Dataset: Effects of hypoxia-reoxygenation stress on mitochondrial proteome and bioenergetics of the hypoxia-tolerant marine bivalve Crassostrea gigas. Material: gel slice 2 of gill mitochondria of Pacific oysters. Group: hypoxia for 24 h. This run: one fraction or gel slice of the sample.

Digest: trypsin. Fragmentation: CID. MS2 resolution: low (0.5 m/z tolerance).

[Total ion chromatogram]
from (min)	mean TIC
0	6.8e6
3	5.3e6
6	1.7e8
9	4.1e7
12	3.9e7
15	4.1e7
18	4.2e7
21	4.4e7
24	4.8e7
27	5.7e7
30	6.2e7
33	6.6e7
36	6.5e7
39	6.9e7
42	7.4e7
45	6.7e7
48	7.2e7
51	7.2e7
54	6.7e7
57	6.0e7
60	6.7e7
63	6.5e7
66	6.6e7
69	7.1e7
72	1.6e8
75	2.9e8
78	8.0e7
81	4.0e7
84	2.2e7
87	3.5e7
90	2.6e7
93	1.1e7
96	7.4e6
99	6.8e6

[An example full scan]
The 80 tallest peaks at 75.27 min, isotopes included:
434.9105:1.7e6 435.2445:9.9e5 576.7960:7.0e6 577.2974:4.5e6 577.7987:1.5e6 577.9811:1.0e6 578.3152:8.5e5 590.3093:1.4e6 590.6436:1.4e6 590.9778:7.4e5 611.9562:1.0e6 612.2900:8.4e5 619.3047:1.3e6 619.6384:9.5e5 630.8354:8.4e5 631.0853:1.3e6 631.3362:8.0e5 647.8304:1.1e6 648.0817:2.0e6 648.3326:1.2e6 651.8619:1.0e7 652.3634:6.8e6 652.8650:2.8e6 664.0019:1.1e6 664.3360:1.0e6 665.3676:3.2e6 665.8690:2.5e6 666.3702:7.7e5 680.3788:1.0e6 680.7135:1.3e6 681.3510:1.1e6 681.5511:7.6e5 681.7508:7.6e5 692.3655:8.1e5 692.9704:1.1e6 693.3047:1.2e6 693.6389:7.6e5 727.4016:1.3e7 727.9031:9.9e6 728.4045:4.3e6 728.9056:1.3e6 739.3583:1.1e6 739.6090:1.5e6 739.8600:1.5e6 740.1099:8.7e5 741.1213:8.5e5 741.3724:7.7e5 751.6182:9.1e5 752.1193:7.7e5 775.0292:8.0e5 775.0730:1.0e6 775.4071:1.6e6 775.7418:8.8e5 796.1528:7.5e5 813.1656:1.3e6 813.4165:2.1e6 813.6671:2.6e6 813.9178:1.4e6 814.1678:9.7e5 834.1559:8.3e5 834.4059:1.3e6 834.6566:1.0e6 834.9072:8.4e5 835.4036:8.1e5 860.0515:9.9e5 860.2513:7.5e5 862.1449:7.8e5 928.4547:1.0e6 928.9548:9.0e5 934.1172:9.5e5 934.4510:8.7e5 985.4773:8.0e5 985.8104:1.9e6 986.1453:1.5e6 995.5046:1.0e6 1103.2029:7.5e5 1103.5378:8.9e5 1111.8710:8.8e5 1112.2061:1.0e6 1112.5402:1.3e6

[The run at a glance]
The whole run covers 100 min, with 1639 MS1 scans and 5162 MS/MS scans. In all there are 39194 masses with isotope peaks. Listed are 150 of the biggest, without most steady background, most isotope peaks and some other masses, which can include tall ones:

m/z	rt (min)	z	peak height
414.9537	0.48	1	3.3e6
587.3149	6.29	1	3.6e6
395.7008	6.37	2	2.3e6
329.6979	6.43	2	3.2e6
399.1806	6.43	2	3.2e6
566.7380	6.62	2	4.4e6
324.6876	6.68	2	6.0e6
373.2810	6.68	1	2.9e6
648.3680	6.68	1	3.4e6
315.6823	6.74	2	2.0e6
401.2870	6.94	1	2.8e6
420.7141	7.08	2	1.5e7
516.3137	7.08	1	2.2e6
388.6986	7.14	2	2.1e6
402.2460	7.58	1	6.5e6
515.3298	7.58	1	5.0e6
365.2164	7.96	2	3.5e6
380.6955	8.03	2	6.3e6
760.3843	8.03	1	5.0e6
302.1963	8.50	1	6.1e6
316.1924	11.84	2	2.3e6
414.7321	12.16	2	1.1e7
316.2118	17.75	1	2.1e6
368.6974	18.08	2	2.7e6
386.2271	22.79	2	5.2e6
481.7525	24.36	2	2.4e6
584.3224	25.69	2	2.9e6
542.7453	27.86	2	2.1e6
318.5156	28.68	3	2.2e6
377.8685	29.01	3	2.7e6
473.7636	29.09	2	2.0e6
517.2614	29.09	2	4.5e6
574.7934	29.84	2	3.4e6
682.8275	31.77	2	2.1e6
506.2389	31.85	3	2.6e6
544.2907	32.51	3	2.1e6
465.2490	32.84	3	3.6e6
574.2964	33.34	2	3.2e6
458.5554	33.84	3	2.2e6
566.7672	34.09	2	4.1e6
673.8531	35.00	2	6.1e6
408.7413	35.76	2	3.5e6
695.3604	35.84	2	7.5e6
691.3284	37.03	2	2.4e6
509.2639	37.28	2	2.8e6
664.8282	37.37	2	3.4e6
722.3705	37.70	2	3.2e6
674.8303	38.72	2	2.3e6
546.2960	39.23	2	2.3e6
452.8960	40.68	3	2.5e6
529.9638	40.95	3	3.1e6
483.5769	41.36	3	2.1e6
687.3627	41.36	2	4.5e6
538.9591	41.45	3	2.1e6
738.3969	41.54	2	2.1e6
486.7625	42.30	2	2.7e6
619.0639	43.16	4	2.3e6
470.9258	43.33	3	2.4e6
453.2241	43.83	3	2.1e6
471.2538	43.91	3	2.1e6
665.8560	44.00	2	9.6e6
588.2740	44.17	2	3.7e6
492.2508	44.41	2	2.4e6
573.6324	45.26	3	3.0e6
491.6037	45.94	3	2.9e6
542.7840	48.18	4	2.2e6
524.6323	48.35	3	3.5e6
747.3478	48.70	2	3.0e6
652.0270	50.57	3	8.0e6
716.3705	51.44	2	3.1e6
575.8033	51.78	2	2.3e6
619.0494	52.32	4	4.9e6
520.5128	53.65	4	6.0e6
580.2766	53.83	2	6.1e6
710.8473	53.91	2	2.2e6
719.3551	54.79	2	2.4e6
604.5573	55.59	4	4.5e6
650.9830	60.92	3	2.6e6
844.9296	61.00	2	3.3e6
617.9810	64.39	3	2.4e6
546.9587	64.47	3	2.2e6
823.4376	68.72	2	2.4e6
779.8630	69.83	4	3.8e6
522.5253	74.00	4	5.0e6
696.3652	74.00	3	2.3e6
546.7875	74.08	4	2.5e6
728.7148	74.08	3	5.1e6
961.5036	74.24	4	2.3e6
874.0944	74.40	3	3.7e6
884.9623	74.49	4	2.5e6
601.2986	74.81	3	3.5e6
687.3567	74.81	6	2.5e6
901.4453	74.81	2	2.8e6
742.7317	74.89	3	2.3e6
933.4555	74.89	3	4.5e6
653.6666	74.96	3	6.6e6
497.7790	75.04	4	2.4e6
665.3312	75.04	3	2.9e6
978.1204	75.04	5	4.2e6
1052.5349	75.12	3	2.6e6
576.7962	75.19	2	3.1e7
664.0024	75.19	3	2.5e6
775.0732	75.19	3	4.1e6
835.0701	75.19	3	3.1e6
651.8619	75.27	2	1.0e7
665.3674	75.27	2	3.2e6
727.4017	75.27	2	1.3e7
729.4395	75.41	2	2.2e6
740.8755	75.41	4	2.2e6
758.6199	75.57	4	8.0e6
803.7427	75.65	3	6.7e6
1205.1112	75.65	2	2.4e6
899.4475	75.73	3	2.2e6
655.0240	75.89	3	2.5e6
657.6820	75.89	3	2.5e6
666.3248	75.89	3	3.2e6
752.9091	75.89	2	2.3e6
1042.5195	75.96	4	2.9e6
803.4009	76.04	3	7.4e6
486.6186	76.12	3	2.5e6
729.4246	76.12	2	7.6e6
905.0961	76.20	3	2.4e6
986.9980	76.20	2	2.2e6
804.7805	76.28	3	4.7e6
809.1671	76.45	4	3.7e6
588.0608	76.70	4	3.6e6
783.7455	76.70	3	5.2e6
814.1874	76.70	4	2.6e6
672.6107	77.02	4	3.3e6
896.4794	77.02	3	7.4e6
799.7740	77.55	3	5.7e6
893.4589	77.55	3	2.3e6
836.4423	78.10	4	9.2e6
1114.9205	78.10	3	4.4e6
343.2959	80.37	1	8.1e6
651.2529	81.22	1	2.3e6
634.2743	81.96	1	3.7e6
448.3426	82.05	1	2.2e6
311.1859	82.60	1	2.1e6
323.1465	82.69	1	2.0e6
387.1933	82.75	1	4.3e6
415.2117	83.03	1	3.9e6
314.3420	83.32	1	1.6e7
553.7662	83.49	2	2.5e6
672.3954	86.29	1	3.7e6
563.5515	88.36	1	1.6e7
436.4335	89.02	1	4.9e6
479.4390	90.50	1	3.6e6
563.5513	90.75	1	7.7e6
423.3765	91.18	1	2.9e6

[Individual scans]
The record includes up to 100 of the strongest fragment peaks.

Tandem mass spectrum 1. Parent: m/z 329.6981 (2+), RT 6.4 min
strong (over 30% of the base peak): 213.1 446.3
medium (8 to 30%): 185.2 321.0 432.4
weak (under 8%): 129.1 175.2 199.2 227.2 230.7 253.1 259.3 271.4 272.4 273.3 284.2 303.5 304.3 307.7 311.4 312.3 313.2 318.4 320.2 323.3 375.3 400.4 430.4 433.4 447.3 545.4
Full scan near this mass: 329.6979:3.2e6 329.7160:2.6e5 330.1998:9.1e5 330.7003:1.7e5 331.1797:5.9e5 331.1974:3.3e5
Fragment assignments:
ion	m/z
y_4	375.3
y_5	446.3
y_6	545.4
b_2	213.1
b_3	284.2
b_4-H2O	323.3
a_2	185.2
precursor-H2O++	321.0
y_5 isotope	447.3
Call: LVAGGNK
Probability: 95%

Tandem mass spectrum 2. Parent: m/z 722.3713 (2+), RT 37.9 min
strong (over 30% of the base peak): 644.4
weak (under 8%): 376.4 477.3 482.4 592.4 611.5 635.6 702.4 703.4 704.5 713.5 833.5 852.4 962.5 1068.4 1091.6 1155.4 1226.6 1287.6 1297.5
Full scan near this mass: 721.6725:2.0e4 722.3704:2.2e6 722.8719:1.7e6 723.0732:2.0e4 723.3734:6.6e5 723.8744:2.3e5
Fragment assignments:
ion	m/z
y_4	376.4
y_5	477.3
y_6	592.4
y_8	833.5
y_9	962.5
y_10	1091.6
y_12++	644.4
b_8	852.4
b_10	1068.4
b_12	1226.6
b_13	1297.5
y_7-H2O	702.4
y_7-NH3	703.4
y_12-H2O++	635.6
Call: GVPVEEIQDTSAAK
Probability: 99%

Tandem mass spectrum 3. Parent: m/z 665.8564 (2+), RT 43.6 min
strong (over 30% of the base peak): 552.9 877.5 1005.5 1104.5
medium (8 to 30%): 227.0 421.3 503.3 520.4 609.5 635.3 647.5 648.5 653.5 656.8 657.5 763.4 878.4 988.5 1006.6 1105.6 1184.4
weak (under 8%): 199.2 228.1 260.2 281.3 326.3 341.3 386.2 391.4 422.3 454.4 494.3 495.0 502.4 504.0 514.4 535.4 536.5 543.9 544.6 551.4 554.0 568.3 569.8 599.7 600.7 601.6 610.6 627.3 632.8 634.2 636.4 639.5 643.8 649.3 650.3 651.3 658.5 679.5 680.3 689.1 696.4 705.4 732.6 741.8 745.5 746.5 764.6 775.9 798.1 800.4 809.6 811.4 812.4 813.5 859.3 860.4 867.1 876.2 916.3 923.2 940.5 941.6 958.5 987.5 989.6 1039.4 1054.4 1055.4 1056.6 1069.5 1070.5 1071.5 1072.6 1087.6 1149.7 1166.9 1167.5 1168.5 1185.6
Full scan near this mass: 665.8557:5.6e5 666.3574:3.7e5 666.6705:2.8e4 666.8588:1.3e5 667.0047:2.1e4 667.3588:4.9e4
Fragment assignments:
ion	m/z
y_2	260.2
y_3	391.4
y_4	520.4
y_5	635.3
y_6	763.4
y_7	877.5
y_8	1005.5
y_9	1104.5
y_9++	552.9
y_10++	609.5
b_2	227.0
b_3	326.3
b_4	454.4
b_5	568.3
b_6	696.4
b_7	811.4
b_8	940.5
b_9	1071.5
b_10	1184.4
y_6-H2O	745.5
y_7-NH3	860.4
y_8-H2O	987.5
y_8-NH3	988.5
b_5-NH3	551.4
b_6-NH3	679.5
b_9-NH3	1054.4
b_10-NH3	1167.5
a_2	199.2
y_4-NH3 or y_8++	503.3
precursor-H2O++	656.8
y_5 isotope	636.4
y_6 isotope	764.6
b_7 isotope	812.4
y_7 isotope	878.4
b_8 isotope	941.6
y_8-NH3 isotope	989.6
y_8 isotope	1006.6
b_9-NH3 isotope	1055.4
b_9 isotope	1072.6
y_9 isotope	1105.6
b_10-NH3 isotope	1168.5
b_10 isotope	1185.6
Call: LLVQNQDEMLK
Probability: 99%

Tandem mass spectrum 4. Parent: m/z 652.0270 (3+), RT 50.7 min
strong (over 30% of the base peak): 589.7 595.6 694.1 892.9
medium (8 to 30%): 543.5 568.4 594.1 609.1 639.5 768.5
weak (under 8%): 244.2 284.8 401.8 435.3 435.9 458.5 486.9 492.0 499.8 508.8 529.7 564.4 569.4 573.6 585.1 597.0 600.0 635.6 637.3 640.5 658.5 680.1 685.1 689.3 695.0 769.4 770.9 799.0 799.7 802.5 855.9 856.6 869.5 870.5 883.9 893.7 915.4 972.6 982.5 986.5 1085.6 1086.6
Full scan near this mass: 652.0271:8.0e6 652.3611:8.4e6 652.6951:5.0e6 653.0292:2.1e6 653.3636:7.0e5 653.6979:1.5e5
Fragment assignments:
ion	m/z
y_2	244.2
y_5	568.4
y_5++	284.8
y_6	639.5
y_7	768.5
y_8	869.5
y_8++	435.3
y_16++	892.9
y_16+++	595.6
b_9	972.6
b_10	1085.6
b_10++	543.5
b_11++	594.1
b_12++	658.5
b_13++	694.1
b_15++	799.0
b_16++	855.9
b_13-H2O++	685.1
y_5 isotope	569.4
y_6 isotope	640.5
y_7 isotope	769.4
y_8 isotope	870.5
b_10 isotope	1086.6
Call: VAPEEHPVLLTEAPLNPK
Probability: 90%

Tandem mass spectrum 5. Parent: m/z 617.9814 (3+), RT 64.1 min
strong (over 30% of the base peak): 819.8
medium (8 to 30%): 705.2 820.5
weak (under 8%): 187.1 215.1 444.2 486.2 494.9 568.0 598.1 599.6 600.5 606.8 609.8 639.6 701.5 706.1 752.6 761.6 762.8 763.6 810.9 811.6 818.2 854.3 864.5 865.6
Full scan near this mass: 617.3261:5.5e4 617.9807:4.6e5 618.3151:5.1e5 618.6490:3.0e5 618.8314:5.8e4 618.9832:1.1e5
Fragment assignments:
ion	m/z
y_6	701.5
y_7	864.5
y_10++	639.6
y_13++	819.8
b_2	215.1
b_12++	761.6
b_13++	818.2
a_2	187.1
y_11++ or b_11++	705.2
y_7 isotope	865.6
Call: TLNDMRQEYEQLIAK
Probability: 99%

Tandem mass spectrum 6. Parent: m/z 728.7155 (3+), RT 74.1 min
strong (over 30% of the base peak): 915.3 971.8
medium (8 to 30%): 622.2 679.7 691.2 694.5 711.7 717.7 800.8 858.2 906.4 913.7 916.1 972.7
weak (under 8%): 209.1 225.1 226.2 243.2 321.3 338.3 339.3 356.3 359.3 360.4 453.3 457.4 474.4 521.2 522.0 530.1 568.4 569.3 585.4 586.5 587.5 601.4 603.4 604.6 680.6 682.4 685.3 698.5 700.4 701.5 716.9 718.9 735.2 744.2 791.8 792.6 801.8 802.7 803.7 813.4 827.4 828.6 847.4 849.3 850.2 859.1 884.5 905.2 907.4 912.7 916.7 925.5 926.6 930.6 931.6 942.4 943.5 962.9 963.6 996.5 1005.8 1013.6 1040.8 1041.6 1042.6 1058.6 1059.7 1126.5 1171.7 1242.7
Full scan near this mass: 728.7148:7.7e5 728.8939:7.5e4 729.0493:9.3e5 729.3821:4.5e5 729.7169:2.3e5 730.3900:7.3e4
Fragment assignments:
ion	m/z
y_3	359.3
y_4	474.4
y_5	603.4
y_8	930.6
y_11++	622.2
y_12++	679.7
y_13++	744.2
y_14++	800.8
y_15++	858.2
y_16++	915.3
y_17++	971.8
b_2	243.2
b_3	356.3
b_8	942.4
b_9	1013.6
b_16++	913.7
b_2-NH3	226.2
b_3-H2O	338.3
b_5-NH3	568.4
y_16-H2O++ or y_16-NH3++	906.4
y_3 isotope	360.4
y_5 isotope	604.6
y_8 isotope	931.6
b_8 isotope	943.5
Call: NKLNDLEDALQQAKEDLAR
Probability: 99%

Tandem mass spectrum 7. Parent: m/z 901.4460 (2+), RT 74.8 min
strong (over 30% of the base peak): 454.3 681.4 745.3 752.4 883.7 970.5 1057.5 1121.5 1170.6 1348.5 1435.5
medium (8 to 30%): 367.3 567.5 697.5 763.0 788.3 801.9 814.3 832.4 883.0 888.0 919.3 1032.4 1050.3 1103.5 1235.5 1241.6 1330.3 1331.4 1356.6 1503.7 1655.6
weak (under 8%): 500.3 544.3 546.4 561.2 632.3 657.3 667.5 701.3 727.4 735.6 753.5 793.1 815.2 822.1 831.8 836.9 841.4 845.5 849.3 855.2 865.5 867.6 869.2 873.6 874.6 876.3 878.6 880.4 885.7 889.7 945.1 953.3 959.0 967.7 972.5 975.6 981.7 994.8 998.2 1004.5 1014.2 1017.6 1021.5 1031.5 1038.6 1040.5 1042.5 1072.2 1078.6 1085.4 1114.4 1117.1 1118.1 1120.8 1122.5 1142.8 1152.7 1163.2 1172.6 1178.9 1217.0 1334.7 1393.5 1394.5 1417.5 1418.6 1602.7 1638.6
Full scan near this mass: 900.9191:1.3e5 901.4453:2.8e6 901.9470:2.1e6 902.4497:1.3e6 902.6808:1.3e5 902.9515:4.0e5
Fragment assignments:
ion	m/z
y_3	367.3
y_4	454.3
y_5	567.5
y_6	681.4
y_7	752.4
y_8	883.7
y_9	970.5
y_10	1057.5
y_11	1170.6
y_12	1241.6
y_13	1356.6
y_14	1503.7
y_15	1602.7
y_15++	801.9
b_5	561.2
b_6	632.3
b_7	745.3
b_8	832.4
b_9	919.3
b_10	1050.3
b_11	1121.5
b_12	1235.5
b_13	1348.5
b_14	1435.5
b_16	1655.6
y_10-NH3	1040.5
y_11-H2O	1152.7
b_5-NH3	544.3
b_7-H2O	727.4
b_8-H2O	814.3
b_10-H2O	1032.4
b_11-H2O	1103.5
y_7 isotope	753.5
b_8-H2O isotope	815.2
b_11 isotope	1122.5
Call: AQVFDALSSMANISGYK
Probability: 99%

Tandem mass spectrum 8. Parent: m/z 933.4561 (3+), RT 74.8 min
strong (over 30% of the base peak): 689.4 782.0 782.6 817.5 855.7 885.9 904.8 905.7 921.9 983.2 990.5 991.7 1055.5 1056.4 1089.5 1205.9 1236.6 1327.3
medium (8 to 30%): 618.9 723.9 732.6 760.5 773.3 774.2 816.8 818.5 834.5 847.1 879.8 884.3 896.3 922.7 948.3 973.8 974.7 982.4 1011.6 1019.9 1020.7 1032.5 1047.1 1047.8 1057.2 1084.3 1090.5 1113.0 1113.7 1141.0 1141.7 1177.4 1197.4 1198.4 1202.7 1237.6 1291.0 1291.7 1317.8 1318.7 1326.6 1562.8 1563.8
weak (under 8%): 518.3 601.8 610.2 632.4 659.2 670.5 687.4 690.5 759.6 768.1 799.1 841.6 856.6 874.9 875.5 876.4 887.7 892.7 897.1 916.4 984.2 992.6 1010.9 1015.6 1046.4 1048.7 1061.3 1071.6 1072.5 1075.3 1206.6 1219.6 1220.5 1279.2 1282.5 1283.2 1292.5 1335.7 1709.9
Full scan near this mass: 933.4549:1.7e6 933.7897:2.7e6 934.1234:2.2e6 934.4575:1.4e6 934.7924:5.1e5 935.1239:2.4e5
Fragment assignments:
ion	m/z
y_4	518.3
y_5	632.4
y_6	689.4
y_7	760.5
y_8	817.5
y_10	1032.5
y_11	1089.5
y_12	1236.6
y_12++	618.9
y_13	1335.7
y_15++	799.1
y_18++	983.2
y_19++	1056.4
y_20++	1113.0
y_21++	1177.4
y_22++	1205.9
y_23++	1279.2
y_24+++	885.9
b_7	687.4
b_8	834.5
b_9	990.5
b_11	1202.7
b_13++	732.6
b_14	1562.8
b_14++	782.0
b_15	1709.9
b_15++	855.7
b_16++	884.3
b_17++	948.3
b_18++	991.7
b_19++	1019.9
b_20++	1055.5
b_21++	1084.3
b_22++	1141.0
b_23++	1198.4
b_24++	1291.0
b_25++	1326.6
y_10-NH3	1015.6
y_11-H2O	1071.6
y_11-NH3	1072.5
y_12-NH3	1219.6
b_7-NH3	670.5
b_25-H2O++	1317.8
y_25+++ or y_17++	904.8
y_6 isotope	690.5
y_8 isotope	818.5
y_11 isotope	1090.5
y_12-NH3 isotope	1220.5
y_12 isotope	1237.6
b_14 isotope	1563.8
Call: SGPFGQIFRPDNFVFGQSGAGNNWAK
Probability: 99%

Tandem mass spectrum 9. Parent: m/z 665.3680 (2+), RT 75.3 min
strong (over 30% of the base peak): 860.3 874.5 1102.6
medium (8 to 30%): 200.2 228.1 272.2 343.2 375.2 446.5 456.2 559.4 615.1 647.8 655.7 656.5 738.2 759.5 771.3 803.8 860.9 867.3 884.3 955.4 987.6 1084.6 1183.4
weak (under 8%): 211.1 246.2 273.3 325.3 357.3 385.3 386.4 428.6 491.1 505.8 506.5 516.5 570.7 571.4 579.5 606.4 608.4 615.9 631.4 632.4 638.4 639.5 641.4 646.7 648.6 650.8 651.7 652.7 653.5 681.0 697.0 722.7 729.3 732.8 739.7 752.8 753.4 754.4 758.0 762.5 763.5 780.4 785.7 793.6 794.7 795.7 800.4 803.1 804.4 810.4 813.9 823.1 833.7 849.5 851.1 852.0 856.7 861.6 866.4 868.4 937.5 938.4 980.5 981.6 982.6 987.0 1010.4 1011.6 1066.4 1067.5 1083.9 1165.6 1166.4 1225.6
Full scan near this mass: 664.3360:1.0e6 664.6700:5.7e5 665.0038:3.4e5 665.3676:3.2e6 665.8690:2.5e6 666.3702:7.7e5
Fragment assignments:
ion	m/z
y_2	246.2
y_3	375.2
y_4	446.5
y_5	559.4
y_7	759.5
y_8	874.5
y_9	987.6
y_10	1102.6
b_2	228.1
b_3	343.2
b_4	456.2
b_5	571.4
b_7	771.3
b_8	884.3
b_9	955.4
b_10	1084.6
y_3-H2O	357.3
b_2-NH3	211.1
b_7-H2O	753.4
b_8-H2O	866.4
b_9-H2O	937.5
b_9-NH3	938.4
b_11-H2O	1165.6
a_2	200.2
b_11-H2O isotope	1166.4
Call: NLDLDSIIAEVK
Probability: 99%

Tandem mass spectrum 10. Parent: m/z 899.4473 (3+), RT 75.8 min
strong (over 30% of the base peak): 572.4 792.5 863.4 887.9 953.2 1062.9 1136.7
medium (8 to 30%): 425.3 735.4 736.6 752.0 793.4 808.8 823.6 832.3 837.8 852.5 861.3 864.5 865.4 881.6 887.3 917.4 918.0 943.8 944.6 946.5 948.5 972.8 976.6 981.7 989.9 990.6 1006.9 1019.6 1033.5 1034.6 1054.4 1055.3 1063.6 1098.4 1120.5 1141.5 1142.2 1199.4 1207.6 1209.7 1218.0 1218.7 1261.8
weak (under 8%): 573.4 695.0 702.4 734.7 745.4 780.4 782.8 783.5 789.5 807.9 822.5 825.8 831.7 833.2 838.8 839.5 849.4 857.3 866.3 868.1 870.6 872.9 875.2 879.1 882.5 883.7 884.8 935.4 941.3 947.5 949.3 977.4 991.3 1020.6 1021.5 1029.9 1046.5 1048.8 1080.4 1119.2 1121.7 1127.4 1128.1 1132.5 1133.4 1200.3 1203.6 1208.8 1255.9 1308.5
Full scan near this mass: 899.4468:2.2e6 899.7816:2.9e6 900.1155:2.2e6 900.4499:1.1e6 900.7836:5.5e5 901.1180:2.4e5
Fragment assignments:
ion	m/z
y_3	425.3
y_4	572.4
y_5	735.4
y_6	792.5
y_7	863.4
y_8	976.6
y_9	1033.5
y_10	1120.5
y_11	1207.6
y_16++	839.5
y_17++	875.2
b_7	849.4
b_8	948.5
b_9	1019.6
b_13++	695.0
b_14++	745.4
b_17++	861.3
b_18++	917.4
b_19++	953.2
b_20++	981.7
b_21++	1062.9
b_22++	1136.7
b_24++	1261.8
b_16-H2O++	823.6
b_16++ or b_7-NH3	832.3
y_4 isotope	573.4
y_5 isotope	736.6
y_6 isotope	793.4
y_7 isotope	864.5
b_8 isotope	949.3
y_8 isotope	977.4
b_9 isotope	1020.6
y_9 isotope	1034.6
y_11 isotope	1208.8
Call: FKTEDEVVALANATSSGLAGYFYSR
Probability: 99%

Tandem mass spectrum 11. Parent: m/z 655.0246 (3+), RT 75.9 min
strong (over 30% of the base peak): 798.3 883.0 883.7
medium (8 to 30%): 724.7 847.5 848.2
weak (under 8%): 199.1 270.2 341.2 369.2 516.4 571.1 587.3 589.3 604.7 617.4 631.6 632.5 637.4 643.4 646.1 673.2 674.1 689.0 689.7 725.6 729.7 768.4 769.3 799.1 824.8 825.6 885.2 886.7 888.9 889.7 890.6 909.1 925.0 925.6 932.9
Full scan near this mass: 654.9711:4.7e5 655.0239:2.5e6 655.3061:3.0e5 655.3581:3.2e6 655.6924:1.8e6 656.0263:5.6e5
Fragment assignments:
ion	m/z
y_10++	631.6
y_11++	689.0
y_12++	724.7
y_13++	798.3
y_14++	847.5
y_15++	883.0
y_16++	932.9
b_2	199.1
b_3	270.2
b_4	369.2
b_5	516.4
a_4	341.2
Call: VVAVFADPDRYIEDLLK
Probability: 99%

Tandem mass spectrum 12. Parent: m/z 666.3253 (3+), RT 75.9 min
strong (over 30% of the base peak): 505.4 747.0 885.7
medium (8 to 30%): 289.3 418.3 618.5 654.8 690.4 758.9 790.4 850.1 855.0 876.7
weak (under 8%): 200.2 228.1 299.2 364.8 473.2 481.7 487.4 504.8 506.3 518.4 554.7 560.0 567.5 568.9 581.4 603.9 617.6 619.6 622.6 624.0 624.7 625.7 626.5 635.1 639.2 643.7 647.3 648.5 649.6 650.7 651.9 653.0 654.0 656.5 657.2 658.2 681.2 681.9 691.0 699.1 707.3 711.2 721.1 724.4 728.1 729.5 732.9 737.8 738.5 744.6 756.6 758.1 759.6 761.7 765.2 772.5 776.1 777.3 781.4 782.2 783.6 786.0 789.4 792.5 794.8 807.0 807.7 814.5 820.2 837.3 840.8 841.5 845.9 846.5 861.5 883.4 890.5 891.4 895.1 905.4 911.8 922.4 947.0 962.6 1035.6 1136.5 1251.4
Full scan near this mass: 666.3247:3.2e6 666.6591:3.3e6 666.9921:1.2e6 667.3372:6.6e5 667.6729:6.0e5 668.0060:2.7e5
Fragment assignments:
ion	m/z
y_3	289.3
y_4	418.3
y_5	505.4
y_6	618.5
y_8	861.5
y_9	962.6
y_13++	728.1
y_14++	792.5
y_15++	850.1
y_16++	885.7
b_3	299.2
b_6	656.5
b_9	1035.6
b_9++	518.4
b_10++	568.9
b_11++	626.5
b_12++	690.4
b_13++	747.0
b_14++	790.4
b_15++	855.0
y_7-NH3	729.5
y_16-H2O++	876.7
y_5 isotope	506.3
y_6 isotope	619.6
Call: NLADEIHELTDQLSEGGR
Probability: 99%

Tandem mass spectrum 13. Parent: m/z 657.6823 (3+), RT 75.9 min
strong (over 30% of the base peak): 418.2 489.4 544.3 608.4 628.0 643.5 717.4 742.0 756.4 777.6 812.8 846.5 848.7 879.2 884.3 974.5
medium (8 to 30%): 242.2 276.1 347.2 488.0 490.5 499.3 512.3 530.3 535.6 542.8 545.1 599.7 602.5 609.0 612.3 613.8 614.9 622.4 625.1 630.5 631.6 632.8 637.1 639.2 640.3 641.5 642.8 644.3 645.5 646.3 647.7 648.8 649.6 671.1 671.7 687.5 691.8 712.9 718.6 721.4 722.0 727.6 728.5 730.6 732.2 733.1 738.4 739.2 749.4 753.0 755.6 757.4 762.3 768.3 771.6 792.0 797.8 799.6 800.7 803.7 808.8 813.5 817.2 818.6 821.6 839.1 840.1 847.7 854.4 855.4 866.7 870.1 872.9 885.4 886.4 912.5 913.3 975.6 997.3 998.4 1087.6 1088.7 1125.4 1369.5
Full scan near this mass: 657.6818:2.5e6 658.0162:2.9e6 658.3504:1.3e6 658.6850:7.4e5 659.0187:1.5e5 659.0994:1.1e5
Fragment assignments:
ion	m/z
y_2	276.1
y_3	347.2
y_4	418.2
y_5	489.4
y_7	717.4
y_8	846.5
y_9	974.5
y_9++	488.0
y_10	1087.6
y_10++	544.3
y_11++	608.4
y_13++	721.4
y_15++	821.6
y_16++	879.2
b_5	530.3
b_6	643.5
b_7	756.4
b_9++	499.3
b_11++	628.0
b_13++	742.0
b_14++	777.6
b_15++	812.8
b_16++	848.7
b_13-H2O++	733.1
a_7	728.5
y_5 isotope	490.5
b_6 isotope	644.3
y_7 isotope	718.6
b_7 isotope	757.4
y_9 isotope	975.6
y_10 isotope	1088.7
Call: TLDAEILQLQEDLAAAEK
Probability: 99%

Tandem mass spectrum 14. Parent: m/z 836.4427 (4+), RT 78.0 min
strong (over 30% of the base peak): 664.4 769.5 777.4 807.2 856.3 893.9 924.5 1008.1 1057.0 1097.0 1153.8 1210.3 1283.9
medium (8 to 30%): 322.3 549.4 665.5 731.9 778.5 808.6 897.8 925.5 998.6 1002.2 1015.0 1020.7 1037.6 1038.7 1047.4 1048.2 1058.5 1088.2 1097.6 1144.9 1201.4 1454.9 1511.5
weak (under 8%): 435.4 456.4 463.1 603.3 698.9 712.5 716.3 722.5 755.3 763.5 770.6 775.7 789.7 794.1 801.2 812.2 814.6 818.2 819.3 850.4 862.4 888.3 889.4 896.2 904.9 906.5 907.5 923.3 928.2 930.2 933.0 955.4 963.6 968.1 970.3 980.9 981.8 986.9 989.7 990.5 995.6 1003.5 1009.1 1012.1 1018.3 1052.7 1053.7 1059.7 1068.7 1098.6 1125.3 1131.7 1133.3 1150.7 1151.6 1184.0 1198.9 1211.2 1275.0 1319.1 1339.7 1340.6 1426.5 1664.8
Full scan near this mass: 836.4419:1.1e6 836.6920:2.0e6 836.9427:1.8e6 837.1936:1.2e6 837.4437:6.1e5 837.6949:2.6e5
Fragment assignments:
ion	m/z
y_2	322.3
y_3	435.4
y_4	549.4
y_5	664.4
y_6	777.4
y_7	924.5
y_8	1037.6
y_9	1150.7
y_27+++	1058.5
b_16++	897.8
b_19++	1047.4
b_20++	1097.0
b_21++	1153.8
b_22++	1210.3
b_23++	1283.9
b_26++	1454.9
b_27++	1511.5
b_9-H2O	808.6
b_20-H2O++	1088.2
b_21-H2O++	1144.9
b_22-H2O++	1201.4
y_26+++ or y_8-NH3	1020.7
y_5 isotope	665.5
y_6 isotope	778.5
y_7 isotope	925.5
y_8 isotope	1038.7
y_9 isotope	1151.6
Call: VALTGLTVAEYFRDQEGQDVLLFIDNIFR
Probability: 99%

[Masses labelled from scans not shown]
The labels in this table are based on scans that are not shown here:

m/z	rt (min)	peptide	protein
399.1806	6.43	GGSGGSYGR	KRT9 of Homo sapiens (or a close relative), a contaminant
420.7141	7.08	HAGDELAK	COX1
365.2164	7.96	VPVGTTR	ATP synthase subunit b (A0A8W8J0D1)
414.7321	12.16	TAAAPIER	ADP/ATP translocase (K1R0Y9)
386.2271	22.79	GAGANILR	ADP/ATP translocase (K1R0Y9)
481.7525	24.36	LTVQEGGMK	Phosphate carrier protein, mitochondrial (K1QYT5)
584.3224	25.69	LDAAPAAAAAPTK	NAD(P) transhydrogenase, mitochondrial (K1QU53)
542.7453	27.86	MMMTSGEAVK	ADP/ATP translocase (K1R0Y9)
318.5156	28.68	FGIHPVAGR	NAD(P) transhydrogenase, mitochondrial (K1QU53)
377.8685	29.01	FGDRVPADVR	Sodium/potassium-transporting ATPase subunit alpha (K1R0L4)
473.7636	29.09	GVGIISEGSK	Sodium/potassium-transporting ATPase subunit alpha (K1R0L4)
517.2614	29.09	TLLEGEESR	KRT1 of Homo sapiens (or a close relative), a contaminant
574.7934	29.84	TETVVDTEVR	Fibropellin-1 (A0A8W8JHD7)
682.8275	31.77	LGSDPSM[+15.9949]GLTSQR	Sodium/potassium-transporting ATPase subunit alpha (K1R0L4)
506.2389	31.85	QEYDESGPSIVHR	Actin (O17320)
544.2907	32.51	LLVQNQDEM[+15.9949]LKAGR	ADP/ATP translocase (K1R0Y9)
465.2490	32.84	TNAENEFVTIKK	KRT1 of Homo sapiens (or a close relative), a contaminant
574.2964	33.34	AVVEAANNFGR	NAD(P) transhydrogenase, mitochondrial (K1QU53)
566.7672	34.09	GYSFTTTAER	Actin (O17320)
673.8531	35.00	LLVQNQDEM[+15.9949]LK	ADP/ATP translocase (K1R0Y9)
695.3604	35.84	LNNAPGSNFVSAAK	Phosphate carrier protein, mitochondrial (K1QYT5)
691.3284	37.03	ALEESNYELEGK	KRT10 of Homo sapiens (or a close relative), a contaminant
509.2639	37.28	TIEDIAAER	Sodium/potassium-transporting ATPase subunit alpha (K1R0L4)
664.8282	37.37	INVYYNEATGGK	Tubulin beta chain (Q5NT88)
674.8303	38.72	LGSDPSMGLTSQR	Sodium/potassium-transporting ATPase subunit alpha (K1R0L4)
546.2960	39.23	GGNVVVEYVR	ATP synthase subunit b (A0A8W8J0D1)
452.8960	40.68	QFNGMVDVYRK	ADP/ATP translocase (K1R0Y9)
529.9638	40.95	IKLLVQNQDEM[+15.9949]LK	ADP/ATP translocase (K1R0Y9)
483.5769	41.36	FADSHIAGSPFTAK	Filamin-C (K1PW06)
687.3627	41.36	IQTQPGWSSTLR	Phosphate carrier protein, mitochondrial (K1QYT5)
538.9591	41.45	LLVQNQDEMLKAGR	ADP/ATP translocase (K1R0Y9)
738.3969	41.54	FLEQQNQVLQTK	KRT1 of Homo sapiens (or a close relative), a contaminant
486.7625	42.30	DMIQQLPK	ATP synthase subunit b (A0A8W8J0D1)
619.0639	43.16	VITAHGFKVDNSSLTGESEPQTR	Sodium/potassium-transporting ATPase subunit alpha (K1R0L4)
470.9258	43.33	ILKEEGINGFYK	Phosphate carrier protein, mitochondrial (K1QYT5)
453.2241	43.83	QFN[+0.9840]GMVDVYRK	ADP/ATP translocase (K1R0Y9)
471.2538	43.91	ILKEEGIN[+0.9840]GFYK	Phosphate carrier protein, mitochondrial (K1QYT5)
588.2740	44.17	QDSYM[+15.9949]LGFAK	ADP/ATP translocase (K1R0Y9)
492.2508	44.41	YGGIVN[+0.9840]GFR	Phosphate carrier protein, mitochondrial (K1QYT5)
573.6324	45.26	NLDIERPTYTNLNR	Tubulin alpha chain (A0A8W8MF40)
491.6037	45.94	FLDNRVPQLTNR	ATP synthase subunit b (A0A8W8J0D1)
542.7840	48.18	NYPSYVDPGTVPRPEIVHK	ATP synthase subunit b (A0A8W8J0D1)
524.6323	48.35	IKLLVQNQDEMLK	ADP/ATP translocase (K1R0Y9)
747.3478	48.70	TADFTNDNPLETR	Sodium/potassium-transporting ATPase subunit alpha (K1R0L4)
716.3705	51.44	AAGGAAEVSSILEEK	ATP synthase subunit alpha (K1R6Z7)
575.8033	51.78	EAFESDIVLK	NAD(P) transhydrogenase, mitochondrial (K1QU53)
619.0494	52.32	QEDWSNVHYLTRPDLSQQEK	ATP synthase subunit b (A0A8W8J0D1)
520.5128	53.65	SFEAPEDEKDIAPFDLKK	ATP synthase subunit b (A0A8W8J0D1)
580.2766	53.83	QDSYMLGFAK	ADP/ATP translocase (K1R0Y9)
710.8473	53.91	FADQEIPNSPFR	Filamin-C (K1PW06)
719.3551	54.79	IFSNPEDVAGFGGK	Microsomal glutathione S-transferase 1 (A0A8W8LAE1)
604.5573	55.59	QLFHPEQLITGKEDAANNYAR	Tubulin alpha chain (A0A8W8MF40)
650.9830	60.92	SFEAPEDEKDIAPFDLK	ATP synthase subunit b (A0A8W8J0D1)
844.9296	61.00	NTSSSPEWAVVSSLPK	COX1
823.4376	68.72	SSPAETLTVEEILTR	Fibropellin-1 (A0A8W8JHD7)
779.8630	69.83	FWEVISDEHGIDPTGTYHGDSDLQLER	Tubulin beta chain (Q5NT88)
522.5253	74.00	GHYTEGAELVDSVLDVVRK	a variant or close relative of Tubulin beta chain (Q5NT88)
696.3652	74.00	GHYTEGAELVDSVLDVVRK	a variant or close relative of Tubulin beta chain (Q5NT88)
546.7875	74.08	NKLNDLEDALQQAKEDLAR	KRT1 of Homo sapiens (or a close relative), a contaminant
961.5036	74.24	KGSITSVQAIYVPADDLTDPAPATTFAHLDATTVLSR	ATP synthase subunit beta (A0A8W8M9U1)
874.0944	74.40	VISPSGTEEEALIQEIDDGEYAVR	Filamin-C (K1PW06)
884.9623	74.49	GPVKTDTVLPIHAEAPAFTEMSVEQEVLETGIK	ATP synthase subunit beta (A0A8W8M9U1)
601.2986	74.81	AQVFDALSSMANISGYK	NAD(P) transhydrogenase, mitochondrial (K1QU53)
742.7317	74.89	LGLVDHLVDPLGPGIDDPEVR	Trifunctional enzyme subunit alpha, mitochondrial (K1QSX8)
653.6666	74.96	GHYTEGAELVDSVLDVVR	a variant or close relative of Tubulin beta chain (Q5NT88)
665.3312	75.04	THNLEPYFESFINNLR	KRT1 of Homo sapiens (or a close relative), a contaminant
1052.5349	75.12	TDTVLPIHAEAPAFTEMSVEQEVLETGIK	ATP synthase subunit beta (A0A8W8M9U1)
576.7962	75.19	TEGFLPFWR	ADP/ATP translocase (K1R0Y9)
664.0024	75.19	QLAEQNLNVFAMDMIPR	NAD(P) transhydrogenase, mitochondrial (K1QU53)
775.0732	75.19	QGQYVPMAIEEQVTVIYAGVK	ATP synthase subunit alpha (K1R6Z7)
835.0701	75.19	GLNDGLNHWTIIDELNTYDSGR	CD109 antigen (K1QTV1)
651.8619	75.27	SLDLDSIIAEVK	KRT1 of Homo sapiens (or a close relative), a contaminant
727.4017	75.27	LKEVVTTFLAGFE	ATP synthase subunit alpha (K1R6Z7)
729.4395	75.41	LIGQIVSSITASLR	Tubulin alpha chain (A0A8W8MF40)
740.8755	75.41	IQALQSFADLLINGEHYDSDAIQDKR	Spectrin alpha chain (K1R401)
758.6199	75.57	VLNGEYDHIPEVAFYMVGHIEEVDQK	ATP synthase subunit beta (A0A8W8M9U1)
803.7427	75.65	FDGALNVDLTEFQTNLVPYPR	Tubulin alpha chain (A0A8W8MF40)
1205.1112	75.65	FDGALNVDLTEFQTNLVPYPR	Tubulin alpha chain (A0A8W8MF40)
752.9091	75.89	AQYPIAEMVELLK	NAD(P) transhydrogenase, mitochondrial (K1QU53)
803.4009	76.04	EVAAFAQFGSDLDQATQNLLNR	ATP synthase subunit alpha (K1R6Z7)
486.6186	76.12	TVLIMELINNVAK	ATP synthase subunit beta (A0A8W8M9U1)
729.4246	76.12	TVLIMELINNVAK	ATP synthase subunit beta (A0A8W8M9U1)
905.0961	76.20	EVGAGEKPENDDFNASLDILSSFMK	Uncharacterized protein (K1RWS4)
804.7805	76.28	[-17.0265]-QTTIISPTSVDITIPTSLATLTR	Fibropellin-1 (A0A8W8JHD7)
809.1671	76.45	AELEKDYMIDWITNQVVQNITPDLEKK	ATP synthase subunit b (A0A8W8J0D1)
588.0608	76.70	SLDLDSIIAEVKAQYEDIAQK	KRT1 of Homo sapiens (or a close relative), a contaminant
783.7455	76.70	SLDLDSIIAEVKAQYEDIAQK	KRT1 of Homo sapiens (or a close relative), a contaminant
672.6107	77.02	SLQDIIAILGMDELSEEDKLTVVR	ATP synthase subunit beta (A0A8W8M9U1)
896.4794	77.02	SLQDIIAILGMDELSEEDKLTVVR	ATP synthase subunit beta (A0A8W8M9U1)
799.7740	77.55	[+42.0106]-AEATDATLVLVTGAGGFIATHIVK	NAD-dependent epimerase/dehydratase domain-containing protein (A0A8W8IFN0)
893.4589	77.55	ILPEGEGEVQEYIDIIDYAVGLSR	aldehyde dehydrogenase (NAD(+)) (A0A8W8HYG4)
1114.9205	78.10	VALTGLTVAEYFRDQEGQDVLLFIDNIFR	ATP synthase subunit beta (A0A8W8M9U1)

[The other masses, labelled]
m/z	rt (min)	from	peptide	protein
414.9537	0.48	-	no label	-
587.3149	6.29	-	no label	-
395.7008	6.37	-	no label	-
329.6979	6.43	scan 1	LVAGGNK	aldehyde dehydrogenase (NAD(+)) (K1QNT7)
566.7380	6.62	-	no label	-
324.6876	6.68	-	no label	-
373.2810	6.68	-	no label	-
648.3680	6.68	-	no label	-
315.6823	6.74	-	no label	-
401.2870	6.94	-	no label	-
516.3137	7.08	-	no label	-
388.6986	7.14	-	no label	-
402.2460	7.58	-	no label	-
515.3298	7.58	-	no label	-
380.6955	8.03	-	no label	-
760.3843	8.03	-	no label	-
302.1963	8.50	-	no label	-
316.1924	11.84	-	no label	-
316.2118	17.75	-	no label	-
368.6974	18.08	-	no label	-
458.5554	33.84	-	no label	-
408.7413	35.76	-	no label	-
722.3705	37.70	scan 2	GVPVEEIQDTSAAK	Sodium/potassium-transporting ATPase subunit alpha (K1R0L4)
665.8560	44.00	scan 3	LLVQNQDEMLK	ADP/ATP translocase (K1R0Y9)
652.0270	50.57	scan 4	VAPEEHPVLLTEAPLNPK	Actin (O17320)
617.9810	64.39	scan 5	TLNDMRQEYEQLIAK	KRT9 of Homo sapiens (or a close relative), a contaminant
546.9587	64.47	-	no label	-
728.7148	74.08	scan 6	NKLNDLEDALQQAKEDLAR	KRT1 of Homo sapiens (or a close relative), a contaminant
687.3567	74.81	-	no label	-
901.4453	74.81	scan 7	AQVFDALSSMANISGYK	NAD(P) transhydrogenase, mitochondrial (K1QU53)
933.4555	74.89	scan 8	SGPFGQIFRPDNFVFGQSGAGNNWAK	Tubulin beta chain (Q5NT88)
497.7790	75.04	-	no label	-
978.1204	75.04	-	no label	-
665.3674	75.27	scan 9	NLDLDSIIAEVK	KRT2 of Homo sapiens (or a close relative), a contaminant
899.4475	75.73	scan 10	FKTEDEVVALANATSSGLAGYFYSR	Succinate-semialdehyde dehydrogenase, mitochondrial (K1PV02)
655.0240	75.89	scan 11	VVAVFADPDRYIEDLLK	Metabotropic glutamate receptor 3 (K1RWX7)
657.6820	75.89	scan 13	TLDAEILQLQEDLAAAEK	Myosin heavy chain, non-muscle (K1QXX7)
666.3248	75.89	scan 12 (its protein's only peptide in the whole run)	NLADEIHELTDQLSEGGR	Myosin heavy chain, striated muscle (K1RSS3) (rests on one peptide)
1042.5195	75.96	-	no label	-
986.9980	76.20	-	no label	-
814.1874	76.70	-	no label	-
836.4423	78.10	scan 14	VALTGLTVAEYFRDQEGQDVLLFIDNIFR	ATP synthase subunit beta (A0A8W8M9U1)
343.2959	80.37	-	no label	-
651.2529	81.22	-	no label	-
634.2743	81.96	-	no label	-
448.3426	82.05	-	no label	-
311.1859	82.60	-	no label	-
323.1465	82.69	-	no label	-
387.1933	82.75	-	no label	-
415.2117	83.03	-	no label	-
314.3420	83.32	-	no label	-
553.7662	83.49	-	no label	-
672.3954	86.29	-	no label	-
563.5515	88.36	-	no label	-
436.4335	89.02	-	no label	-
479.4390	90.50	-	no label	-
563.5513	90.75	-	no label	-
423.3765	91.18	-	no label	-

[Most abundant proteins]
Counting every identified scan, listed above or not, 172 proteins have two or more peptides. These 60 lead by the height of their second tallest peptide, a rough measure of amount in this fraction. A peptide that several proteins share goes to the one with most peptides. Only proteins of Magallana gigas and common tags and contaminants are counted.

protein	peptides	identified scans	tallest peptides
ADP/ATP translocase (CGI_10025401, K1R0Y9, Magallana gigas)	19	65	3.1e7 1.1e7 9.6e6
ATP synthase subunit beta (A0A8W8M9U1, Magallana gigas)	22	67	9.2e6 8.0e6 7.6e6
ATP synthase subunit alpha (CGI_10024501, K1R6Z7, Magallana gigas)	25	31	1.3e7 7.4e6 4.1e6
Keratin, type II cytoskeletal 1 (KRT1, P04264, Homo sapiens), a common contaminant	34	51	1.0e7 5.2e6 5.1e6
Tubulin beta chain (Q5NT88, Magallana gigas)	27	76	6.6e6 5.0e6 4.5e6
ATP synthase subunit b (A0A8W8J0D1, Magallana gigas)	20	51	6.0e6 4.9e6 3.7e6
Tubulin alpha chain (A0A8W8MF40, Magallana gigas)	21	45	6.7e6 4.5e6 4.4e6
Phosphate carrier protein, mitochondrial (CGI_10012871, K1QYT5, Magallana gigas)	13	30	7.5e6 4.5e6 2.4e6
Actin (O17320, Magallana gigas)	21	51	8.0e6 4.1e6 3.9e6
Fibropellin-1 (A0A8W8JHD7, Magallana gigas)	41	64	4.7e6 3.4e6 2.4e6
Cytochrome c oxidase subunit 1 (COX1, A0A0G2R554, Magallana gigas)	3	6	1.5e7 3.3e6 1.6e6
NAD(P) transhydrogenase, mitochondrial (CGI_10012611, K1QU53, Magallana gigas)	32	68	3.5e6 3.2e6 2.9e6
Sodium/potassium-transporting ATPase subunit alpha (CGI_10005591, K1R0L4, Magallana gigas)	40	71	3.2e6 3.0e6 2.8e6
Keratin, type I cytoskeletal 9 (KRT9, P35527, Homo sapiens), a common contaminant	21	36	3.2e6 3.0e6 2.4e6
Keratin, type I cytoskeletal 10 (KRT10, P13645, Homo sapiens), a common contaminant	21	28	2.4e6 2.3e6 1.6e6
Filamin-C (CGI_10003521, K1PW06, Magallana gigas)	86	124	3.7e6 2.2e6 2.1e6
aldehyde dehydrogenase (NAD(+)) (CGI_10012671, K1QNT7, Magallana gigas)	20	35	3.2e6 2.0e6 1.8e6
Spectrin alpha chain (CGI_10025721, K1R401, Magallana gigas)	88	113	2.2e6 1.9e6 1.7e6
Aminopeptidase N (A0A8W8MFB7, Magallana gigas)	68	80	1.6e6 1.6e6 1.2e6
Myosin heavy chain, non-muscle (CGI_10008717, K1QXX7, Magallana gigas)	35	41	2.5e6 1.5e6 1.3e6
Microsomal glutathione S-transferase 1 (A0A8W8LAE1, Magallana gigas)	7	12	2.4e6 1.5e6 7.8e5
Uncharacterized protein (A0A8W8IAP3, Magallana gigas)	4	8	1.7e6 1.5e6 1.1e6
Succinate dehydrogenase [ubiquinone] flavoprotein subunit, mitochondrial (A0A8W8N2K5, Magallana gigas)	12	14	1.5e6 1.4e6 7.0e5
Uncharacterized protein (CGI_10018996, K1RWS4, Magallana gigas)	5	11	2.4e6 1.4e6 7.5e5
Spectrin beta chain (CGI_10013845, K1QFR9, Magallana gigas)	52	61	1.6e6 1.3e6 1.2e6
UDP-glucose:glycoprotein glucosyltransferase 1 (CGI_10019410, K1RTD6, Magallana gigas)	34	39	1.3e6 1.3e6 1.2e6
CD109 antigen (CGI_10023706, K1QTV1, Magallana gigas)	31	38	3.1e6 1.3e6 1.2e6
Keratin, type II cytoskeletal 2 epidermal (KRT2, P35908, Homo sapiens), a common contaminant	11	13	3.2e6 1.3e6 8.8e5
Sushi, von Willebrand factor type A, EGF and pentraxin domain-containing protein 1 (A0A8W8JQB4, Magallana gigas)	23	27	1.4e6 1.2e6 1.2e6
Voltage-dependent anion-selective channel protein 2 (CGI_10008722, K1QXY2, Magallana gigas)	10	13	1.2e6 1.2e6 1.0e6
Ras GTPase-activating-like protein IQGAP1 (A0A8W8HRH0, Magallana gigas)	32	34	1.6e6 1.1e6 9.6e5
C2 domain-containing protein (A0A8W8J0S9, Magallana gigas)	29	34	1.1e6 1.1e6 9.3e5
Uncharacterized protein (CGI_10004918, K1QRY9, Magallana gigas)	6	6	1.7e6 1.1e6 6.4e5
Protocadherin Fat 4 (CGI_10011029, K1QB61, Magallana gigas)	67	72	1.8e6 1.0e6 9.5e5
Alpha-aminoadipic semialdehyde synthase, mitochondrial (CGI_10022642, K1Q1Q9, Magallana gigas)	15	19	1.0e6 1.0e6 9.6e5
Talin-1 (A0A8W8NQ89, Magallana gigas)	74	94	1.2e6 9.8e5 9.7e5
Paramyosin (CGI_10025110, K1R1B3, Magallana gigas)	21	24	1.5e6 9.6e5 6.9e5
Metabotropic glutamate receptor 3 (CGI_10001665, K1RWX7, Magallana gigas)	20	21	2.5e6 9.5e5 6.8e5
Calcium-transporting ATPase (A0A8W8LZZ6, Magallana gigas)	22	27	1.8e6 9.4e5 8.6e5
Cytochrome b-c1 complex subunit 2, mitochondrial (A0A8W8MH45, Magallana gigas)	11	12	1.1e6 9.3e5 3.3e5
Ubiquitin-ribosomal protein eS31 fusion protein (J7FBH7, Magallana gigas)	4	6	1.3e6 9.2e5 7.3e5
Trifunctional enzyme subunit alpha, mitochondrial (CGI_10023439, K1QSX8, Magallana gigas)	16	18	2.3e6 9.0e5 8.1e5
Isocitrate dehydrogenase [NADP] (CGI_10012610, K1RZE2, Magallana gigas)	11	15	9.2e5 8.4e5 7.5e5
Integrin alpha second immunoglobulin-like domain-containing protein (A0A8W8M8W7, Magallana gigas)	13	17	9.4e5 8.3e5 8.2e5
Aconitate hydratase, mitochondrial (A0A8W8JSN8, Magallana gigas)	20	23	1.3e6 8.0e5 7.9e5
Calcium-transporting ATPase (A0A8W8KGA5, Magallana gigas)	9	12	1.0e6 8.0e5 6.9e5
Myosin heavy chain, striated muscle (CGI_10025109, K1QRU8, Magallana gigas)	16	20	1.1e6 7.9e5 6.0e5
Collagen alpha-3(VI) chain (A0A8W8KTL2, Magallana gigas)	5	5	2.1e6 7.9e5 3.0e5
2-oxoglutarate dehydrogenase, mitochondrial (A0A8W8HLX2, Magallana gigas)	14	18	8.5e5 7.8e5 5.3e5
Multidrug resistance protein 1 (A0A8W8MIK6, Magallana gigas)	12	14	1.0e6 7.4e5 6.6e5
methylmalonate-semialdehyde dehydrogenase (CoA acylating) (CGI_10016140, K1R252, Magallana gigas)	9	13	9.0e5 7.1e5 6.0e5
Pyruvate carboxylase (A0A8W8HSZ2, Magallana gigas)	12	13	7.1e5 7.0e5 6.0e5
protein-tyrosine-phosphatase (A0A8W8J8L1, Magallana gigas)	8	8	7.9e5 7.0e5 4.8e5
NAD(P)H oxidase (H2O2-forming) (A0A8W8MSM9, Magallana gigas)	17	19	7.9e5 6.9e5 4.6e5
Cadherin domain-containing protein (A0A8W8LX26, Magallana gigas)	15	19	1.1e6 6.9e5 6.3e5
SCO-spondin (CGI_10022621, K1RAN3, Magallana gigas)	12	14	7.8e5 6.9e5 6.1e5
Calponin-homology (CH) domain-containing protein (A0A8W8IQJ7, Magallana gigas)	11	11	6.8e5 6.8e5 6.2e5
Cadherin domain-containing protein (A0A8W8I323, Magallana gigas)	14	15	7.4e5 6.7e5 5.5e5
ABC-type glutathione-S-conjugate transporter (A0A8W8KS48, Magallana gigas)	11	11	9.0e5 6.7e5 5.3e5
Filamin-B (A0A8W8IRX2, Magallana gigas)	8	8	6.9e5 6.7e5 5.0e5